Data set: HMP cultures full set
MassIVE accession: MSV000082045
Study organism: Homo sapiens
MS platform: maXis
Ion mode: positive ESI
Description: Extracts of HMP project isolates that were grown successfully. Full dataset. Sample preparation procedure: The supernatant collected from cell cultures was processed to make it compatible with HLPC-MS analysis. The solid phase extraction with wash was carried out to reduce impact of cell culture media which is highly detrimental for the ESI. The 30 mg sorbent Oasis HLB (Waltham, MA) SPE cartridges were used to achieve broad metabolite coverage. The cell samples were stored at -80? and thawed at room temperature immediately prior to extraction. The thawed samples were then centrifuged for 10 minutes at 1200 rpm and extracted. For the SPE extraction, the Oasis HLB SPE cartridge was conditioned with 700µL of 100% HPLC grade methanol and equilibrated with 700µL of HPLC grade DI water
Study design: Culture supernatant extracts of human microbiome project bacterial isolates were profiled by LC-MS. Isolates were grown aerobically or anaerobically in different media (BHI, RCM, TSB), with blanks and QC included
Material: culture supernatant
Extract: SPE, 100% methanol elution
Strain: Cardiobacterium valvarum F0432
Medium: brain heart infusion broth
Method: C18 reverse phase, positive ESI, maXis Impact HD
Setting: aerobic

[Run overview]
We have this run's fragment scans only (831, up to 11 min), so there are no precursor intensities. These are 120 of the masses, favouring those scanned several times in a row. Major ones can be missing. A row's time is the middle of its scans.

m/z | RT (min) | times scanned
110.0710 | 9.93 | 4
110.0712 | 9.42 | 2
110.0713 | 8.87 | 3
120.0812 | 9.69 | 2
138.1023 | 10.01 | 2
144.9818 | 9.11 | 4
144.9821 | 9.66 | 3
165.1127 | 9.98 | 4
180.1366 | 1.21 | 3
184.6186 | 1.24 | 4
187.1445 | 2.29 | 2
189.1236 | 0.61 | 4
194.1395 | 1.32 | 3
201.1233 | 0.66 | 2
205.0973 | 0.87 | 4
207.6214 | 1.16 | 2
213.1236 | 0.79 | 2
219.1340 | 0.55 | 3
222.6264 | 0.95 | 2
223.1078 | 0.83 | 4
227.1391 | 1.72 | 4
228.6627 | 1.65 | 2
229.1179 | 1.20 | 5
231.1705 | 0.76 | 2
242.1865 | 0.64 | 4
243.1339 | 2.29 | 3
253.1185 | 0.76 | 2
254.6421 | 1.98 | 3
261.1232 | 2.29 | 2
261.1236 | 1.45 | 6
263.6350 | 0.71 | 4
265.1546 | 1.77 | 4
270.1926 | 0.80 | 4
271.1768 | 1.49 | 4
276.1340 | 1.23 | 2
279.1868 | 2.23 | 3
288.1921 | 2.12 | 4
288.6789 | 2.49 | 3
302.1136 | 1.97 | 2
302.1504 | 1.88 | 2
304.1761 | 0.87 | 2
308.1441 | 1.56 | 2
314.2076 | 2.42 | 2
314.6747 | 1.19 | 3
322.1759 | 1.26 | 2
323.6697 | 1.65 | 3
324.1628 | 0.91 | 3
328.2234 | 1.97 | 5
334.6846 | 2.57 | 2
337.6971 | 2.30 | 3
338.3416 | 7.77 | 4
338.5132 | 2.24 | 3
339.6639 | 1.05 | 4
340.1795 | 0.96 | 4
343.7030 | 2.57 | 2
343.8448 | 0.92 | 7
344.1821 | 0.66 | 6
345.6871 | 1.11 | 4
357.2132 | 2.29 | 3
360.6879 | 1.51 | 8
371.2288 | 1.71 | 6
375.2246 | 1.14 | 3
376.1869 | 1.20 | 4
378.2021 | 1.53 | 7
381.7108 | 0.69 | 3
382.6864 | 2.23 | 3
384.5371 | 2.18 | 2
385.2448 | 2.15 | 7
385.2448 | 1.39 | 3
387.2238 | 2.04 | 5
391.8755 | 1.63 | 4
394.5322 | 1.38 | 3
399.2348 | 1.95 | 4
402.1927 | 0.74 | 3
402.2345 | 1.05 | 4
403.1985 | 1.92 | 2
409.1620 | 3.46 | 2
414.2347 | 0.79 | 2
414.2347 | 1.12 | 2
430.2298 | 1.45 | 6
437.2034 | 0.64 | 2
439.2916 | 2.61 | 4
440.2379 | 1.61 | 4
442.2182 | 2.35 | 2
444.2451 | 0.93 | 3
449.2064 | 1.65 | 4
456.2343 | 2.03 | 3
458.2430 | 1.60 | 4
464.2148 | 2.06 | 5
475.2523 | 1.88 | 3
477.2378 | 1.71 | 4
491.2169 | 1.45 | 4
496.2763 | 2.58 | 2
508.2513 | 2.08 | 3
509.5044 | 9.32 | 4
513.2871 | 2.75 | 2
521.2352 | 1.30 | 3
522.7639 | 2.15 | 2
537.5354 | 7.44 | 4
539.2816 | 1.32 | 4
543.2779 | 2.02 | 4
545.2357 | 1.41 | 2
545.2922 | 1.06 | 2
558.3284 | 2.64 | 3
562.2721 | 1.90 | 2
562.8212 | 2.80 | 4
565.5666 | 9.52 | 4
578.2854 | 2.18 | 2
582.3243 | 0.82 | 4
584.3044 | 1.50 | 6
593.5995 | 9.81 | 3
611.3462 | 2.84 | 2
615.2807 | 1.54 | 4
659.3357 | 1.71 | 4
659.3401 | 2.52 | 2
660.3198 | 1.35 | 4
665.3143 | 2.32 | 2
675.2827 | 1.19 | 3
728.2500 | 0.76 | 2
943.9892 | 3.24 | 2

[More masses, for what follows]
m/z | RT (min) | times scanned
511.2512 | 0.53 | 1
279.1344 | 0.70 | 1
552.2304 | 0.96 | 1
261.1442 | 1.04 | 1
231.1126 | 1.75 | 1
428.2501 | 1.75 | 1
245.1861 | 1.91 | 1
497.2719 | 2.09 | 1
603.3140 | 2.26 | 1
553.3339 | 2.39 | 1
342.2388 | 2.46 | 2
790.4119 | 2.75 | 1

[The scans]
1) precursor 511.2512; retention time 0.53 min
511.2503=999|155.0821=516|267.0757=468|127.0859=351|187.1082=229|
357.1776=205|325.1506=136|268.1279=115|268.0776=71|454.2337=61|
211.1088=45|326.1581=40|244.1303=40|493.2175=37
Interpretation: [M+H]+ of C22H34N6O8; a weak lead is CC(NC(=O)C1CCCN1C(=O)CNC(=O)C1CC(O)CN1C(=O)C1CCCN1C(=O)CN)C(=O)O or something close to it. (p = 0.53). Likely class: Polypeptides.
Fragment ions: 511.2503 C22H35N6O8+ (precursor) | 326.1581 C16H24NO6+ | 325.1506 C14H21N4O5+ | 268.1279 C12H18N3O4+ | 267.0757 C15H11N2O3+ | 187.1082 C8H15N2O3+ | 155.0821 C7H11N2O2+ | 127.0859 C6H11N2O+

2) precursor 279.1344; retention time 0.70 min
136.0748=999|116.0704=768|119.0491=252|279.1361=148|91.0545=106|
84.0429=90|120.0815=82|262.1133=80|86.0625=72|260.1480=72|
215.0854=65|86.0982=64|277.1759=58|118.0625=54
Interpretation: Formula C14H18N2O4, ion [M+H]+. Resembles tyrosyl-proline (NC(Cc1ccc(O)cc1)C(=O)N1CCCC1C(=O)O) but not peak for peak; possibly an isomer. Belongs to Organic acids and derivatives / Carboxylic acids and derivatives.
Fragment ions: 279.1361 C14H19N2O4+ (precursor) | 136.0748 C8H10NO+ | 119.0491 C8H7O+ | 116.0704 C5H10NO2+ | 91.0545 C7H7+ | 84.0429 C4H6NO+

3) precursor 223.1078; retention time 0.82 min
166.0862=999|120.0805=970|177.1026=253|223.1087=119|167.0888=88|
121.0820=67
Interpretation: [M+H]+ of Glycyl-L-phenylalanine (C11H14N2O3); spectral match. NCC(=O)NC(Cc1ccccc1)C(=O)O. Class: Carboxylic acids and derivatives.
Fragment ions: 223.1087 C11H15N2O3+ (precursor) | 177.1026 C10H13N2O+ (CH2O2 lost) | 166.0862 C9H12NO2+ (C2H3NO lost)

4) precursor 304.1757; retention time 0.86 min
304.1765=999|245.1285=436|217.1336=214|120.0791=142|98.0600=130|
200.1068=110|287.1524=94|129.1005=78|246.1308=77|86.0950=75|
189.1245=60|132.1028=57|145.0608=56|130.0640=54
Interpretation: Likely N=C(N)NCCCC1NC(=O)C(Cc2ccccc2)NC1=O or a close isomer (C15H21N5O2, [M+H]+). (p = 0.74). Likely class: Carboxylic acids and derivatives.
Fragment ions: 304.1765 C15H22N5O2+ (precursor) | 245.1285 C14H17N2O2+ (CH5N3 lost) | 217.1336 C13H17N2O+ (C2H5N3O lost) | 200.1068 C13H14NO+ | 189.1245 C11H15N3+• | 130.0640 C9H8N+ | 98.0600 C5H8NO+ | 86.0950 C5H12N+

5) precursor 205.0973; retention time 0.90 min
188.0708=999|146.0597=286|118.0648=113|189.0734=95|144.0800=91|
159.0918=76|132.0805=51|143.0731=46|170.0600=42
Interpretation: Tryptophan, C11H12N2O2, [M+H]+, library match (level 2). SMILES OC(=O)C(N)Cc1c[nH]c2ccccc12 The spectrum does not separate it from O=C(O)CNCc1c[nH]c2ccccc12. Class: Indoles and derivatives.
Fragment ions: 188.0708 C11H10NO2+ (NH3 lost) | 170.0600 C11H8NO+ (H2O + NH3 lost) | 159.0918 C10H11N2+ (CH2O2 lost) | 146.0597 C9H8NO+ (C2H5NO lost) | 144.0800 C10H10N+ (CH3NO2 lost) | 132.0805 C9H10N+ (C2H3NO2 lost) | 118.0648 C8H8N+ (C3H5NO2 lost)

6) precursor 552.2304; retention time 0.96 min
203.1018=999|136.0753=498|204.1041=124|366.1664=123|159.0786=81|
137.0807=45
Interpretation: [M+H]+ of C24H33N5O10; a weak lead is CC(NC(=O)C(N)CC(=O)O)C(=O)NC(Cc1ccc(O)cc1)C(=O)N1CCCC1C(=O)NC(CO)C(=O)O or something close to it. (p = 0.53). Likely class: Polypeptides.
Fragment ions: 203.1018 C8H15N2O4+ | 136.0753 C8H10NO+

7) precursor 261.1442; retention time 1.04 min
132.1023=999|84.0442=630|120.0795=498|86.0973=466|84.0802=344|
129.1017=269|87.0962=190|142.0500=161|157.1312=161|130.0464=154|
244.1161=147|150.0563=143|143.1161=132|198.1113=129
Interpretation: [M+H]+ of C11H20N2O5; a weak lead is gamma-Glutamylleucine, CC(C)CC(NC(=O)CCC(N)C(=O)O)C(=O)O or something close to it. (p = 0.58). Likely class: Carboxylic acids and derivatives.
Structure candidates for C11H20N2O5 [M+H]+, most likely first: gamma-Glutamylleucine, CC(C)CC(NC(=O)CCC(N)C(=O)O)C(=O)O 31% | gamma-Glu-Ile, CCC(C)C(NC(=O)CCC(N)C(=O)O)C(=O)O 24% | 2-[[(4S)-4-amino-4-carboxybutanoyl]amino]hexanoic acid, CCCCC(NC(=O)CCC(N)C(=O)O)C(=O)O 5% | other 40%
Fragment ions: 244.1161 C11H18NO5+ (NH3 lost) | 198.1113 C10H16NO3+ (CH5NO2 lost) | 142.0500 C6H8NO3+ | 132.1023 C6H14NO2+ | 129.1017 C6H13N2O+ | 86.0973 C5H12N+ | 84.0802 C5H10N+ | 84.0442 C4H6NO+

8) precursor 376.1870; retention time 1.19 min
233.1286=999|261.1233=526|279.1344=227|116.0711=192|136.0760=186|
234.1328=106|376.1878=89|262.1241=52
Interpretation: Likely Pro-Tyr-Pro, O=C(NC(Cc1ccc(O)cc1)C(=O)N1CCCC1C(=O)O)C1CCCN1 or a close isomer (C19H25N3O5, [M+H]+). (p = 0.74).
Fragment ions: 376.1878 C19H26N3O5+ (precursor) | 279.1344 C14H19N2O4+ (C5H7NO lost) | 261.1233 C14H17N2O3+ | 233.1286 C13H17N2O2+ | 136.0760 C8H10NO+ | 116.0711 C5H10NO2+

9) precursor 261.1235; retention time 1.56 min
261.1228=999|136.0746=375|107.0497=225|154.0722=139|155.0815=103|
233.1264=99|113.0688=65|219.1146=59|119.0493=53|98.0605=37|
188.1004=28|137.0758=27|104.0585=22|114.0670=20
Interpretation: Tentative: cyclo(tyrosyl-prolyl) (C14H16N2O3, [M+H]+), O=C1C(Cc2ccc(O)cc2)N=C(O)C2CCCN12, or a close isomer. (Organic acids and derivatives > Carboxylic acids and derivatives).
Fragment ions: 261.1228 C14H17N2O3+ (precursor) | 233.1264 C13H17N2O2+ (CO lost) | 155.0815 C7H11N2O2+ | 154.0722 C7H10N2O2+• | 136.0746 C8H10NO+ | 119.0493 C8H7O+ | 107.0497 C7H7O+ | 98.0605 C5H8NO+

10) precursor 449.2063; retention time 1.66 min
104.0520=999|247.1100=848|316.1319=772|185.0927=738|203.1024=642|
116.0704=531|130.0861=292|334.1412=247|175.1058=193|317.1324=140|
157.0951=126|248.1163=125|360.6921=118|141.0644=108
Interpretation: Likely CSCCC(NC(=O)C(NC(=O)C(N)C(C)O)C(C)O)C(=O)N1CCCC1C(=O)O or a close isomer (C18H32N4O7S, [M+H]+). (p = 0.78). Likely class: Carboxylic acids and derivatives.
Fragment ions: 316.1319 C13H22N3O4S+ | 247.1100 C10H19N2O3S+ | 203.1024 C8H15N2O4+ | 185.0927 C8H13N2O3+ | 175.1058 C7H15N2O3+ | 141.0644 C6H9N2O2+ | 130.0861 C6H12NO2+ | 116.0704 C5H10NO2+ | 104.0520 C4H10NS+

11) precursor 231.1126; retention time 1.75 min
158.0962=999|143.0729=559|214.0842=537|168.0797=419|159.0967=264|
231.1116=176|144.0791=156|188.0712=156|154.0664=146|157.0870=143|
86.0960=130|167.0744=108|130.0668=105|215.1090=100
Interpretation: [M+H]+ of C13H14N2O2, probably Tetrahydroharman-3-carboxylic acid, CC1NC(C(=O)O)Cc2c1[nH]c1ccccc21. (p = 0.82). Likely class: Harmala alkaloids.
Structure candidates for C13H14N2O2 [M+H]+, most likely first: Tetrahydroharman-3-carboxylic acid, CC1NC(C(=O)O)Cc2c1[nH]c1ccccc21 82% | other 18%
Fragment ions: 231.1116 C13H15N2O2+ (precursor) | 214.0842 C13H12NO2+ (NH3 lost) | 188.0712 C11H10NO2+ (C2H5N lost) | 168.0797 C12H10N+ (CH5NO2 lost) | 158.0962 C11H12N+ (C2H3NO2 lost) | 157.0870 C11H11N+• | 143.0729 C10H9N+•

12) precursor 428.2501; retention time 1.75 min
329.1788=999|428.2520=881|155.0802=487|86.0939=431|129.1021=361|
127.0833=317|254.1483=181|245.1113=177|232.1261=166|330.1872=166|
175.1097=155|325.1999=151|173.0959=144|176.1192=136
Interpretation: Likely CC(C)C(N)C(=O)N1CCCC1C(=O)NCC(=O)NC(C(=O)NCC(=O)O)C(C)C or a close isomer (C19H33N5O6, [M+H]+). (p = 0.71).
Fragment ions: 428.2520 C19H34N5O6+ (precursor) | 330.1872 C14H26N4O5+• | 329.1788 C14H25N4O5+ (C5H9NO lost) | 254.1483 C12H20N3O3+ | 245.1113 C10H17N2O5+ | 176.1192 C12H16O+• | 175.1097 C10H13N3+• | 173.0959 C12H13O+ | 155.0802 C7H11N2O2+ | 129.1021 C6H13N2O+

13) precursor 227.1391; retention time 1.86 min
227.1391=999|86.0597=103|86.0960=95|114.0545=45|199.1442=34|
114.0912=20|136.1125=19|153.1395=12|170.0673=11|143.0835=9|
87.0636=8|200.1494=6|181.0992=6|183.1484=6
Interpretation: Putatively cyclo(L-Leu-L-4-Hyp) (C11H18N2O3, [M+H]+): CC(C)CC1NC(=O)C2CC(O)CN2C1=O Stereochemistry is not determined. (Carboxylic acids and derivatives).
Fragment ions: 227.1391 C11H19N2O3+ (precursor) | 199.1442 C10H19N2O2+ (CO lost) | 183.1484 C10H19N2O+ (CO2 lost) | 170.0673 C7H10N2O3+• | 136.1125 C9H14N+ (C2H5NO3 lost) | 114.0912 C6H12NO+ | 114.0545 C5H8NO2+ | 86.0960 C5H12N+ | 86.0597 C4H8NO+

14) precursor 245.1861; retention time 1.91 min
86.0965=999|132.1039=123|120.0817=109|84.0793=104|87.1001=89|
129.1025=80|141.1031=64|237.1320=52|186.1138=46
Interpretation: [M+H]+ of C12H24N2O3; a weak lead is Leucylleucine, CC(C)CC(N)C(=O)NC(CC(C)C)C(=O)O or something close to it. (p = 0.67). Likely class: Carboxylic acids and derivatives. This scan alone may not settle the call.
Structure candidates for C12H24N2O3 [M+H]+, most likely first: Leucylleucine, CC(C)CC(N)C(=O)NC(CC(C)C)C(=O)O 35% | H-Leu-Ile-OH, CCC(C)C(NC(=O)C(N)CC(C)C)C(=O)O 4% | other 61%
Fragment ions: 129.1025 C6H13N2O+ | 86.0965 C5H12N+

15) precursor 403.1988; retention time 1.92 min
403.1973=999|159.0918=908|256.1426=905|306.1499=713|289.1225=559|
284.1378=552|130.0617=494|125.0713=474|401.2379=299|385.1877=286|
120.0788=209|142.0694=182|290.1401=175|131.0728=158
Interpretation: [M+H]+ of C20H26N4O5; a weak lead is CC(O)C(NC(=O)C(Cc1c[nH]c2ccccc12)NC(=O)C1CCCN1)C(=O)O or something close to it. (p = 0.60). Likely class: Carboxylic acids and derivatives.
Fragment ions: 403.1973 C20H27N4O5+ (precursor) | 385.1877 C20H25N4O4+ (H2O lost) | 284.1378 C16H18N3O2+ | 256.1426 C15H18N3O+ | 159.0918 C10H11N2+ | 131.0728 C9H9N+• | 125.0713 C6H9N2O+

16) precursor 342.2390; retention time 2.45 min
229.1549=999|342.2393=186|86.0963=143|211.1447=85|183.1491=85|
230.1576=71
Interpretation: Level 2: diprotin A | C17H31N3O4 | [M+H]+ | CCC(C)C(N)C(=O)N1CCCC1C(=O)NC(C(=O)O)C(C)CC No standard was run, so an isomer is possible. Compound class: Organic acids and derivatives / Carboxylic acids and derivatives.
Fragment ions: 342.2393 C17H32N3O4+ (precursor) | 229.1549 C11H21N2O3+ | 211.1447 C11H19N2O2+ | 183.1491 C10H19N2O+ | 86.0963 C5H12N+

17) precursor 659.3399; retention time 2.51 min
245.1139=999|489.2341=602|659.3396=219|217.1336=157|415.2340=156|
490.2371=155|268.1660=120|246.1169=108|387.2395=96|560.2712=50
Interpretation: Likely CC(NC(=O)C(N)C(C)C)C(=O)N1CCCC1C(=O)NC(Cc1ccccc1)C(=O)N1CCCC1C(=O)NC(CCC(=O)O)C(=O)O or a close isomer (C32H46N6O9, [M+H]+). (p = 0.79). Likely class: Carboxylic acids and derivatives.
Fragment ions: 659.3396 C32H47N6O9+ (precursor) | 560.2712 C27H38N5O8+ (C5H9NO lost) | 268.1660 C13H22N3O3+ | 217.1336 C13H17N2O+

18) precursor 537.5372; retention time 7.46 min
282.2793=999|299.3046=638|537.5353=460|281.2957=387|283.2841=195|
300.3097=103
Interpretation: [M+H]+ of C34H68N2O2; a weak lead is N-[2-(hexadecanoylamino)ethyl]hexadecanamide, CCCCCCCCCCCCCCCC(=O)NCCNC(=O)CCCCCCCCCCCCCCC or something close to it. (p = 0.66). Likely class: Fatty Acyls.
Fragment ions: 537.5353 C34H69N2O2+ (precursor) | 299.3046 C18H39N2O+ | 282.2793 C18H36NO+ | 281.2957 C18H37N2+

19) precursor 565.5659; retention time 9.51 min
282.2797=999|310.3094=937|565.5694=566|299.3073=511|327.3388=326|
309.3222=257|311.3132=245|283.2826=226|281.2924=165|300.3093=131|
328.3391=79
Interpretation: Likely N-[2-(hexadecanoylamino)ethyl]octadecanamide, CCCCCCCCCCCCCCCCCC(=O)NCCNC(=O)CCCCCCCCCCCCCCC or a close isomer (C36H72N2O2, [M+H]+). (p = 0.74). Likely class: Fatty Acyls. This scan alone may not settle the call.
Fragment ions: 565.5694 C36H73N2O2+ (precursor) | 310.3094 C20H40NO+ | 282.2797 C18H36NO+ | 281.2924 C18H37N2+

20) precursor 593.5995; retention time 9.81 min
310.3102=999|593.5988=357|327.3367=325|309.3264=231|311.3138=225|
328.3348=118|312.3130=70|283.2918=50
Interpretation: Likely CCCCCCCCCCCCCCCCCC(=O)NCCNC(=O)CCCCCCCCCCCCCCCCC or a close isomer (C38H76N2O2, [M+H]+). (p = 0.73). Likely class: Fatty Acyls.
Fragment ions: 593.5988 C38H77N2O2+ (precursor) | 327.3367 C20H43N2O+ | 310.3102 C20H40NO+ | 309.3264 C20H41N2+

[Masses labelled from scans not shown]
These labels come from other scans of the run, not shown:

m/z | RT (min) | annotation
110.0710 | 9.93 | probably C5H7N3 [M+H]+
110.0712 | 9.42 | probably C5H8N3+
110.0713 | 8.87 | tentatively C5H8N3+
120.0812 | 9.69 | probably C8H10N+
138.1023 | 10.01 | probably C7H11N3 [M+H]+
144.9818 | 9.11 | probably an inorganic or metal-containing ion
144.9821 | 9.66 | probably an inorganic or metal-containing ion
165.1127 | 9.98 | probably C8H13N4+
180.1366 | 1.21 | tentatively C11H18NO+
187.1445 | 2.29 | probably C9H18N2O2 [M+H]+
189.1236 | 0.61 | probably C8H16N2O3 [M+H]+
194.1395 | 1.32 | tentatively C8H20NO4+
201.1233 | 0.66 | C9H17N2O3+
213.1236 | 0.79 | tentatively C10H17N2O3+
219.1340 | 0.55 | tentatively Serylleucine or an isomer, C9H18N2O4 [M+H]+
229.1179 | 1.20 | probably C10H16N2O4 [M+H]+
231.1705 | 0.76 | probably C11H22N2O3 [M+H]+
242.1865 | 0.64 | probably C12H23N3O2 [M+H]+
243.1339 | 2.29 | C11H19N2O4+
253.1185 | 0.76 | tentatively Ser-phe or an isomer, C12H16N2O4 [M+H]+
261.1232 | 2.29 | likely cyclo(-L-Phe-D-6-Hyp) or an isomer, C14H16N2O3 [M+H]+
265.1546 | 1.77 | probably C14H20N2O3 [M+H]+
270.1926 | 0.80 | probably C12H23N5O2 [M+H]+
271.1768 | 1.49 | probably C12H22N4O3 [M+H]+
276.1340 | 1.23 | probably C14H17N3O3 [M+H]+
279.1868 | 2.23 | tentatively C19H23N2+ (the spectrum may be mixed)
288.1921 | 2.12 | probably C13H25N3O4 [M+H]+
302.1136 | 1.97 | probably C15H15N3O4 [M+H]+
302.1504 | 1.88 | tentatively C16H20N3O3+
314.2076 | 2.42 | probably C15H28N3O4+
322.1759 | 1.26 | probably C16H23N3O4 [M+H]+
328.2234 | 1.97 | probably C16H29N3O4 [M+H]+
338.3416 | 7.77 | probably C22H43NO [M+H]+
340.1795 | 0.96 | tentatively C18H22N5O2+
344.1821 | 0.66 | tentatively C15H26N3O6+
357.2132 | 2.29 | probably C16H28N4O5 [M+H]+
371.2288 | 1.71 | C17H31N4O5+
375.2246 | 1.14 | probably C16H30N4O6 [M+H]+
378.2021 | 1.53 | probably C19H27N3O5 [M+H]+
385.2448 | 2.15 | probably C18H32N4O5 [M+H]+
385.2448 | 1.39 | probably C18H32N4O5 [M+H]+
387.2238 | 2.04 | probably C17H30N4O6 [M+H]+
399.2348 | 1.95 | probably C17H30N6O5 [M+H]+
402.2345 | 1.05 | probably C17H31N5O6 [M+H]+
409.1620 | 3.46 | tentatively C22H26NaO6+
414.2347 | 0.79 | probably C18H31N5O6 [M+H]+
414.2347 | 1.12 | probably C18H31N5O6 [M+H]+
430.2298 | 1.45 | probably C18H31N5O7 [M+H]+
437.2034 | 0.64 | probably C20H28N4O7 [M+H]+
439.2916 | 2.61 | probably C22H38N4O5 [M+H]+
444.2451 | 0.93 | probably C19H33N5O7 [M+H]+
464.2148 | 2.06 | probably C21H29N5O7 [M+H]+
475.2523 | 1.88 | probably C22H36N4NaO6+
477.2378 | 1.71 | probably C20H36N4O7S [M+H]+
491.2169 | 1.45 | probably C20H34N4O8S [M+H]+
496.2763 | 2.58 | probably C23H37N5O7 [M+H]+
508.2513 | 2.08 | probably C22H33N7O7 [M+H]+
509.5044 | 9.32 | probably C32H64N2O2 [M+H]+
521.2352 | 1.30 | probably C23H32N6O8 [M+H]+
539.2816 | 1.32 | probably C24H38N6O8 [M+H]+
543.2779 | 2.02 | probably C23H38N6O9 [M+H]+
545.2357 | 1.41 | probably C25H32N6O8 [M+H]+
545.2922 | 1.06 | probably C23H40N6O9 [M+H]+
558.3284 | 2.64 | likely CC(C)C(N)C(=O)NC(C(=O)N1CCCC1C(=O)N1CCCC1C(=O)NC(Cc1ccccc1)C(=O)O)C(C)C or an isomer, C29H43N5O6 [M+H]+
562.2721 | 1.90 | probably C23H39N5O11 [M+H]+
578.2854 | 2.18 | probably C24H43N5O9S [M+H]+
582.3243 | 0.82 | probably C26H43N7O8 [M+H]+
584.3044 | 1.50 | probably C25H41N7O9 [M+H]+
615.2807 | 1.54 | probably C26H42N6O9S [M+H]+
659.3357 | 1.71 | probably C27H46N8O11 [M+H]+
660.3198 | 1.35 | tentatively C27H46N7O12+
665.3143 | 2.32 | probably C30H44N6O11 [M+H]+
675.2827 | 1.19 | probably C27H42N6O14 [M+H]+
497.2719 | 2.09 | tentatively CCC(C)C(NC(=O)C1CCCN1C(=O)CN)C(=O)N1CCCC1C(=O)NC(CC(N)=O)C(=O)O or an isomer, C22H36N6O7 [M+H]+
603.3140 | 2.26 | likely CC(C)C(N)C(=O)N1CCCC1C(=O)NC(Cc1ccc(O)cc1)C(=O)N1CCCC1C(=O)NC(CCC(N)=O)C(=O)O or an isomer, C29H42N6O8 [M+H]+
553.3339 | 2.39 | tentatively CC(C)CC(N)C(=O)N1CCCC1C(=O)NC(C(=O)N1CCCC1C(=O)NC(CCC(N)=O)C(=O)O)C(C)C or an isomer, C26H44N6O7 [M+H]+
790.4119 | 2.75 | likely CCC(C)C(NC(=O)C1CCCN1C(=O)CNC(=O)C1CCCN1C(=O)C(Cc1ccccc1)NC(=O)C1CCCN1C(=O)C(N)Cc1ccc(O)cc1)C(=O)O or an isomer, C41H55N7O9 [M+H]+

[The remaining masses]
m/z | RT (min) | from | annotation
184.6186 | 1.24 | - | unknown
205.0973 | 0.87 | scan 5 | putatively Tryptophan or an isomer, C11H12N2O2 [M+H]+
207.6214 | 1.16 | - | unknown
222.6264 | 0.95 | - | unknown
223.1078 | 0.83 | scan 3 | putatively Glycyl-L-phenylalanine, C11H14N2O3 [M+H]+
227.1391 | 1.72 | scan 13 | putatively cyclo(L-Leu-L-4-Hyp) or an isomer, C11H18N2O3 [M+H]+
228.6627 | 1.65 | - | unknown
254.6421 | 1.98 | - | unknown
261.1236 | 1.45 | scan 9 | tentatively cyclo(tyrosyl-prolyl) or an isomer, C14H16N2O3 [M+H]+
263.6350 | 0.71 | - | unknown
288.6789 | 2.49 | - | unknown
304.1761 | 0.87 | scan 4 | likely N=C(N)NCCCC1NC(=O)C(Cc2ccccc2)NC1=O or an isomer, C15H21N5O2 [M+H]+
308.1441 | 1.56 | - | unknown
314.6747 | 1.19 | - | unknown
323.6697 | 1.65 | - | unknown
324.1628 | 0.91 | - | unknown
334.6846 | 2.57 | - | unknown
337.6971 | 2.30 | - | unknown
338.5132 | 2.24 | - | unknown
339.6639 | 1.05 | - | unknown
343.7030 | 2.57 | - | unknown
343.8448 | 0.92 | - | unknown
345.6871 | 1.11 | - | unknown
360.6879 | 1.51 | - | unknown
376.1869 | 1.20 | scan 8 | likely Pro-Tyr-Pro or an isomer, C19H25N3O5 [M+H]+
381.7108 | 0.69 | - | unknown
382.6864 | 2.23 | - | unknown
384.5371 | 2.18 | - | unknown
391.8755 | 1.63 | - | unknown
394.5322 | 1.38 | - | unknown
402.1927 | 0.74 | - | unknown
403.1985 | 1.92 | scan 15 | tentatively CC(O)C(NC(=O)C(Cc1c[nH]c2ccccc12)NC(=O)C1CCCN1)C(=O)O or an isomer, C20H26N4O5 [M+H]+
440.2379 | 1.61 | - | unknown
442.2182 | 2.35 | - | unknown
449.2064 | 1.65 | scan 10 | likely CSCCC(NC(=O)C(NC(=O)C(N)C(C)O)C(C)O)C(=O)N1CCCC1C(=O)O or an isomer, C18H32N4O7S [M+H]+
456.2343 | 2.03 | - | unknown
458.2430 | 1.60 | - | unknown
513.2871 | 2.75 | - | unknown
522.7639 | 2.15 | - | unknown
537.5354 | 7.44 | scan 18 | tentatively N-[2-(hexadecanoylamino)ethyl]hexadecanamide or an isomer, C34H68N2O2 [M+H]+, usually a lab contaminant
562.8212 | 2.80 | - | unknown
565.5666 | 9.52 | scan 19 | likely N-[2-(hexadecanoylamino)ethyl]octadecanamide or an isomer, C36H72N2O2 [M+H]+, usually a lab contaminant
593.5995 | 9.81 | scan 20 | likely CCCCCCCCCCCCCCCCCC(=O)NCCNC(=O)CCCCCCCCCCCCCCCCC or an isomer, C38H76N2O2 [M+H]+, usually a lab contaminant
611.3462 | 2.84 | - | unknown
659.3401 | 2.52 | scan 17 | likely CC(NC(=O)C(N)C(C)C)C(=O)N1CCCC1C(=O)NC(Cc1ccccc1)C(=O)N1CCCC1C(=O)NC(CCC(=O)O)C(=O)O or an isomer, C32H46N6O9 [M+H]+
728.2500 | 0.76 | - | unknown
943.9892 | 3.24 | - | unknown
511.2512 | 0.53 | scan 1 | tentatively CC(NC(=O)C1CCCN1C(=O)CNC(=O)C1CC(O)CN1C(=O)C1CCCN1C(=O)CN)C(=O)O or an isomer, C22H34N6O8 [M+H]+
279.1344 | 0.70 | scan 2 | tentatively tyrosyl-proline or an isomer, C14H18N2O4 [M+H]+
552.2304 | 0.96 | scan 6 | tentatively CC(NC(=O)C(N)CC(=O)O)C(=O)NC(Cc1ccc(O)cc1)C(=O)N1CCCC1C(=O)NC(CO)C(=O)O or an isomer, C24H33N5O10 [M+H]+
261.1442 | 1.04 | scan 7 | tentatively gamma-Glutamylleucine or an isomer, C11H20N2O5 [M+H]+
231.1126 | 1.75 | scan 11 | likely Tetrahydroharman-3-carboxylic acid, C13H14N2O2 [M+H]+
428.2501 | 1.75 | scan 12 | likely CC(C)C(N)C(=O)N1CCCC1C(=O)NCC(=O)NC(C(=O)NCC(=O)O)C(C)C or an isomer, C19H33N5O6 [M+H]+
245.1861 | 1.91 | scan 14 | tentatively Leucylleucine or an isomer, C12H24N2O3 [M+H]+
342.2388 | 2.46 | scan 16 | putatively diprotin A or an isomer, C17H31N3O4 [M+H]+

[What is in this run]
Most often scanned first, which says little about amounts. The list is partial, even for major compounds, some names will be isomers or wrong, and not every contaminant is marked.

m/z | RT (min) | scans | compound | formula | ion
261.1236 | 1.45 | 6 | tentatively cyclo(tyrosyl-prolyl) or an isomer | C14H16N2O3 | [M+H]+
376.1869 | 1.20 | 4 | likely Pro-Tyr-Pro or an isomer | C19H25N3O5 | [M+H]+
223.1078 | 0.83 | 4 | putatively Glycyl-L-phenylalanine | C11H14N2O3 | [M+H]+
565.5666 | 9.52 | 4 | likely N-[2-(hexadecanoylamino)ethyl]octadecanamide or an isomer, usually a lab contaminant | C36H72N2O2 | [M+H]+
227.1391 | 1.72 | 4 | putatively cyclo(L-Leu-L-4-Hyp) or an isomer | C11H18N2O3 | [M+H]+
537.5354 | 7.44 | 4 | tentatively N-[2-(hexadecanoylamino)ethyl]hexadecanamide or an isomer, usually a lab contaminant | C34H68N2O2 | [M+H]+
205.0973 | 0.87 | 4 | putatively Tryptophan or an isomer | C11H12N2O2 | [M+H]+
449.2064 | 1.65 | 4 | likely CSCCC(NC(=O)C(NC(=O)C(N)C(C)O)C(C)O)C(=O)N1CCCC1C(=O)O or an isomer | C18H32N4O7S | [M+H]+
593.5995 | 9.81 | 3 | likely CCCCCCCCCCCCCCCCCC(=O)NCCNC(=O)CCCCCCCCCCCCCCCCC or an isomer, usually a lab contaminant | C38H76N2O2 | [M+H]+
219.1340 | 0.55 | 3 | tentatively Serylleucine or an isomer | C9H18N2O4 | [M+H]+
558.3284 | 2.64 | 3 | likely CC(C)C(N)C(=O)NC(C(=O)N1CCCC1C(=O)N1CCCC1C(=O)NC(Cc1ccccc1)C(=O)O)C(C)C or an isomer | C29H43N5O6 | [M+H]+
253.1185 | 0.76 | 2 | tentatively Ser-phe or an isomer | C12H16N2O4 | [M+H]+
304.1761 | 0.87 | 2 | likely N=C(N)NCCCC1NC(=O)C(Cc2ccccc2)NC1=O or an isomer | C15H21N5O2 | [M+H]+
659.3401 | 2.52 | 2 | likely CC(NC(=O)C(N)C(C)C)C(=O)N1CCCC1C(=O)NC(Cc1ccccc1)C(=O)N1CCCC1C(=O)NC(CCC(=O)O)C(=O)O or an isomer | C32H46N6O9 | [M+H]+
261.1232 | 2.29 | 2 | likely cyclo(-L-Phe-D-6-Hyp) or an isomer | C14H16N2O3 | [M+H]+
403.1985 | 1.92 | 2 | tentatively CC(O)C(NC(=O)C(Cc1c[nH]c2ccccc12)NC(=O)C1CCCN1)C(=O)O or an isomer | C20H26N4O5 | [M+H]+
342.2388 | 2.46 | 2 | putatively diprotin A or an isomer | C17H31N3O4 | [M+H]+
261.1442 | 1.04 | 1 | tentatively gamma-Glutamylleucine or an isomer | C11H20N2O5 | [M+H]+
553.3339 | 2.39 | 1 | tentatively CC(C)CC(N)C(=O)N1CCCC1C(=O)NC(C(=O)N1CCCC1C(=O)NC(CCC(N)=O)C(=O)O)C(C)C or an isomer | C26H44N6O7 | [M+H]+
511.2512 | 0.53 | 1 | tentatively CC(NC(=O)C1CCCN1C(=O)CNC(=O)C1CC(O)CN1C(=O)C1CCCN1C(=O)CN)C(=O)O or an isomer | C22H34N6O8 | [M+H]+
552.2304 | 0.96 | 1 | tentatively CC(NC(=O)C(N)CC(=O)O)C(=O)NC(Cc1ccc(O)cc1)C(=O)N1CCCC1C(=O)NC(CO)C(=O)O or an isomer | C24H33N5O10 | [M+H]+
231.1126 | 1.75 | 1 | likely Tetrahydroharman-3-carboxylic acid | C13H14N2O2 | [M+H]+
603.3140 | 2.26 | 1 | likely CC(C)C(N)C(=O)N1CCCC1C(=O)NC(Cc1ccc(O)cc1)C(=O)N1CCCC1C(=O)NC(CCC(N)=O)C(=O)O or an isomer | C29H42N6O8 | [M+H]+
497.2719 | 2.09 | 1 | tentatively CCC(C)C(NC(=O)C1CCCN1C(=O)CN)C(=O)N1CCCC1C(=O)NC(CC(N)=O)C(=O)O or an isomer | C22H36N6O7 | [M+H]+
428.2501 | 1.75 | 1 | likely CC(C)C(N)C(=O)N1CCCC1C(=O)NCC(=O)NC(C(=O)NCC(=O)O)C(C)C or an isomer | C19H33N5O6 | [M+H]+
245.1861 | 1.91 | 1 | tentatively Leucylleucine or an isomer | C12H24N2O3 | [M+H]+
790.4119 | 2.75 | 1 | likely CCC(C)C(NC(=O)C1CCCN1C(=O)CNC(=O)C1CCCN1C(=O)C(Cc1ccccc1)NC(=O)C1CCCN1C(=O)C(N)Cc1ccc(O)cc1)C(=O)O or an isomer | C41H55N7O9 | [M+H]+
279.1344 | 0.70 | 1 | tentatively tyrosyl-proline or an isomer | C14H18N2O4 | [M+H]+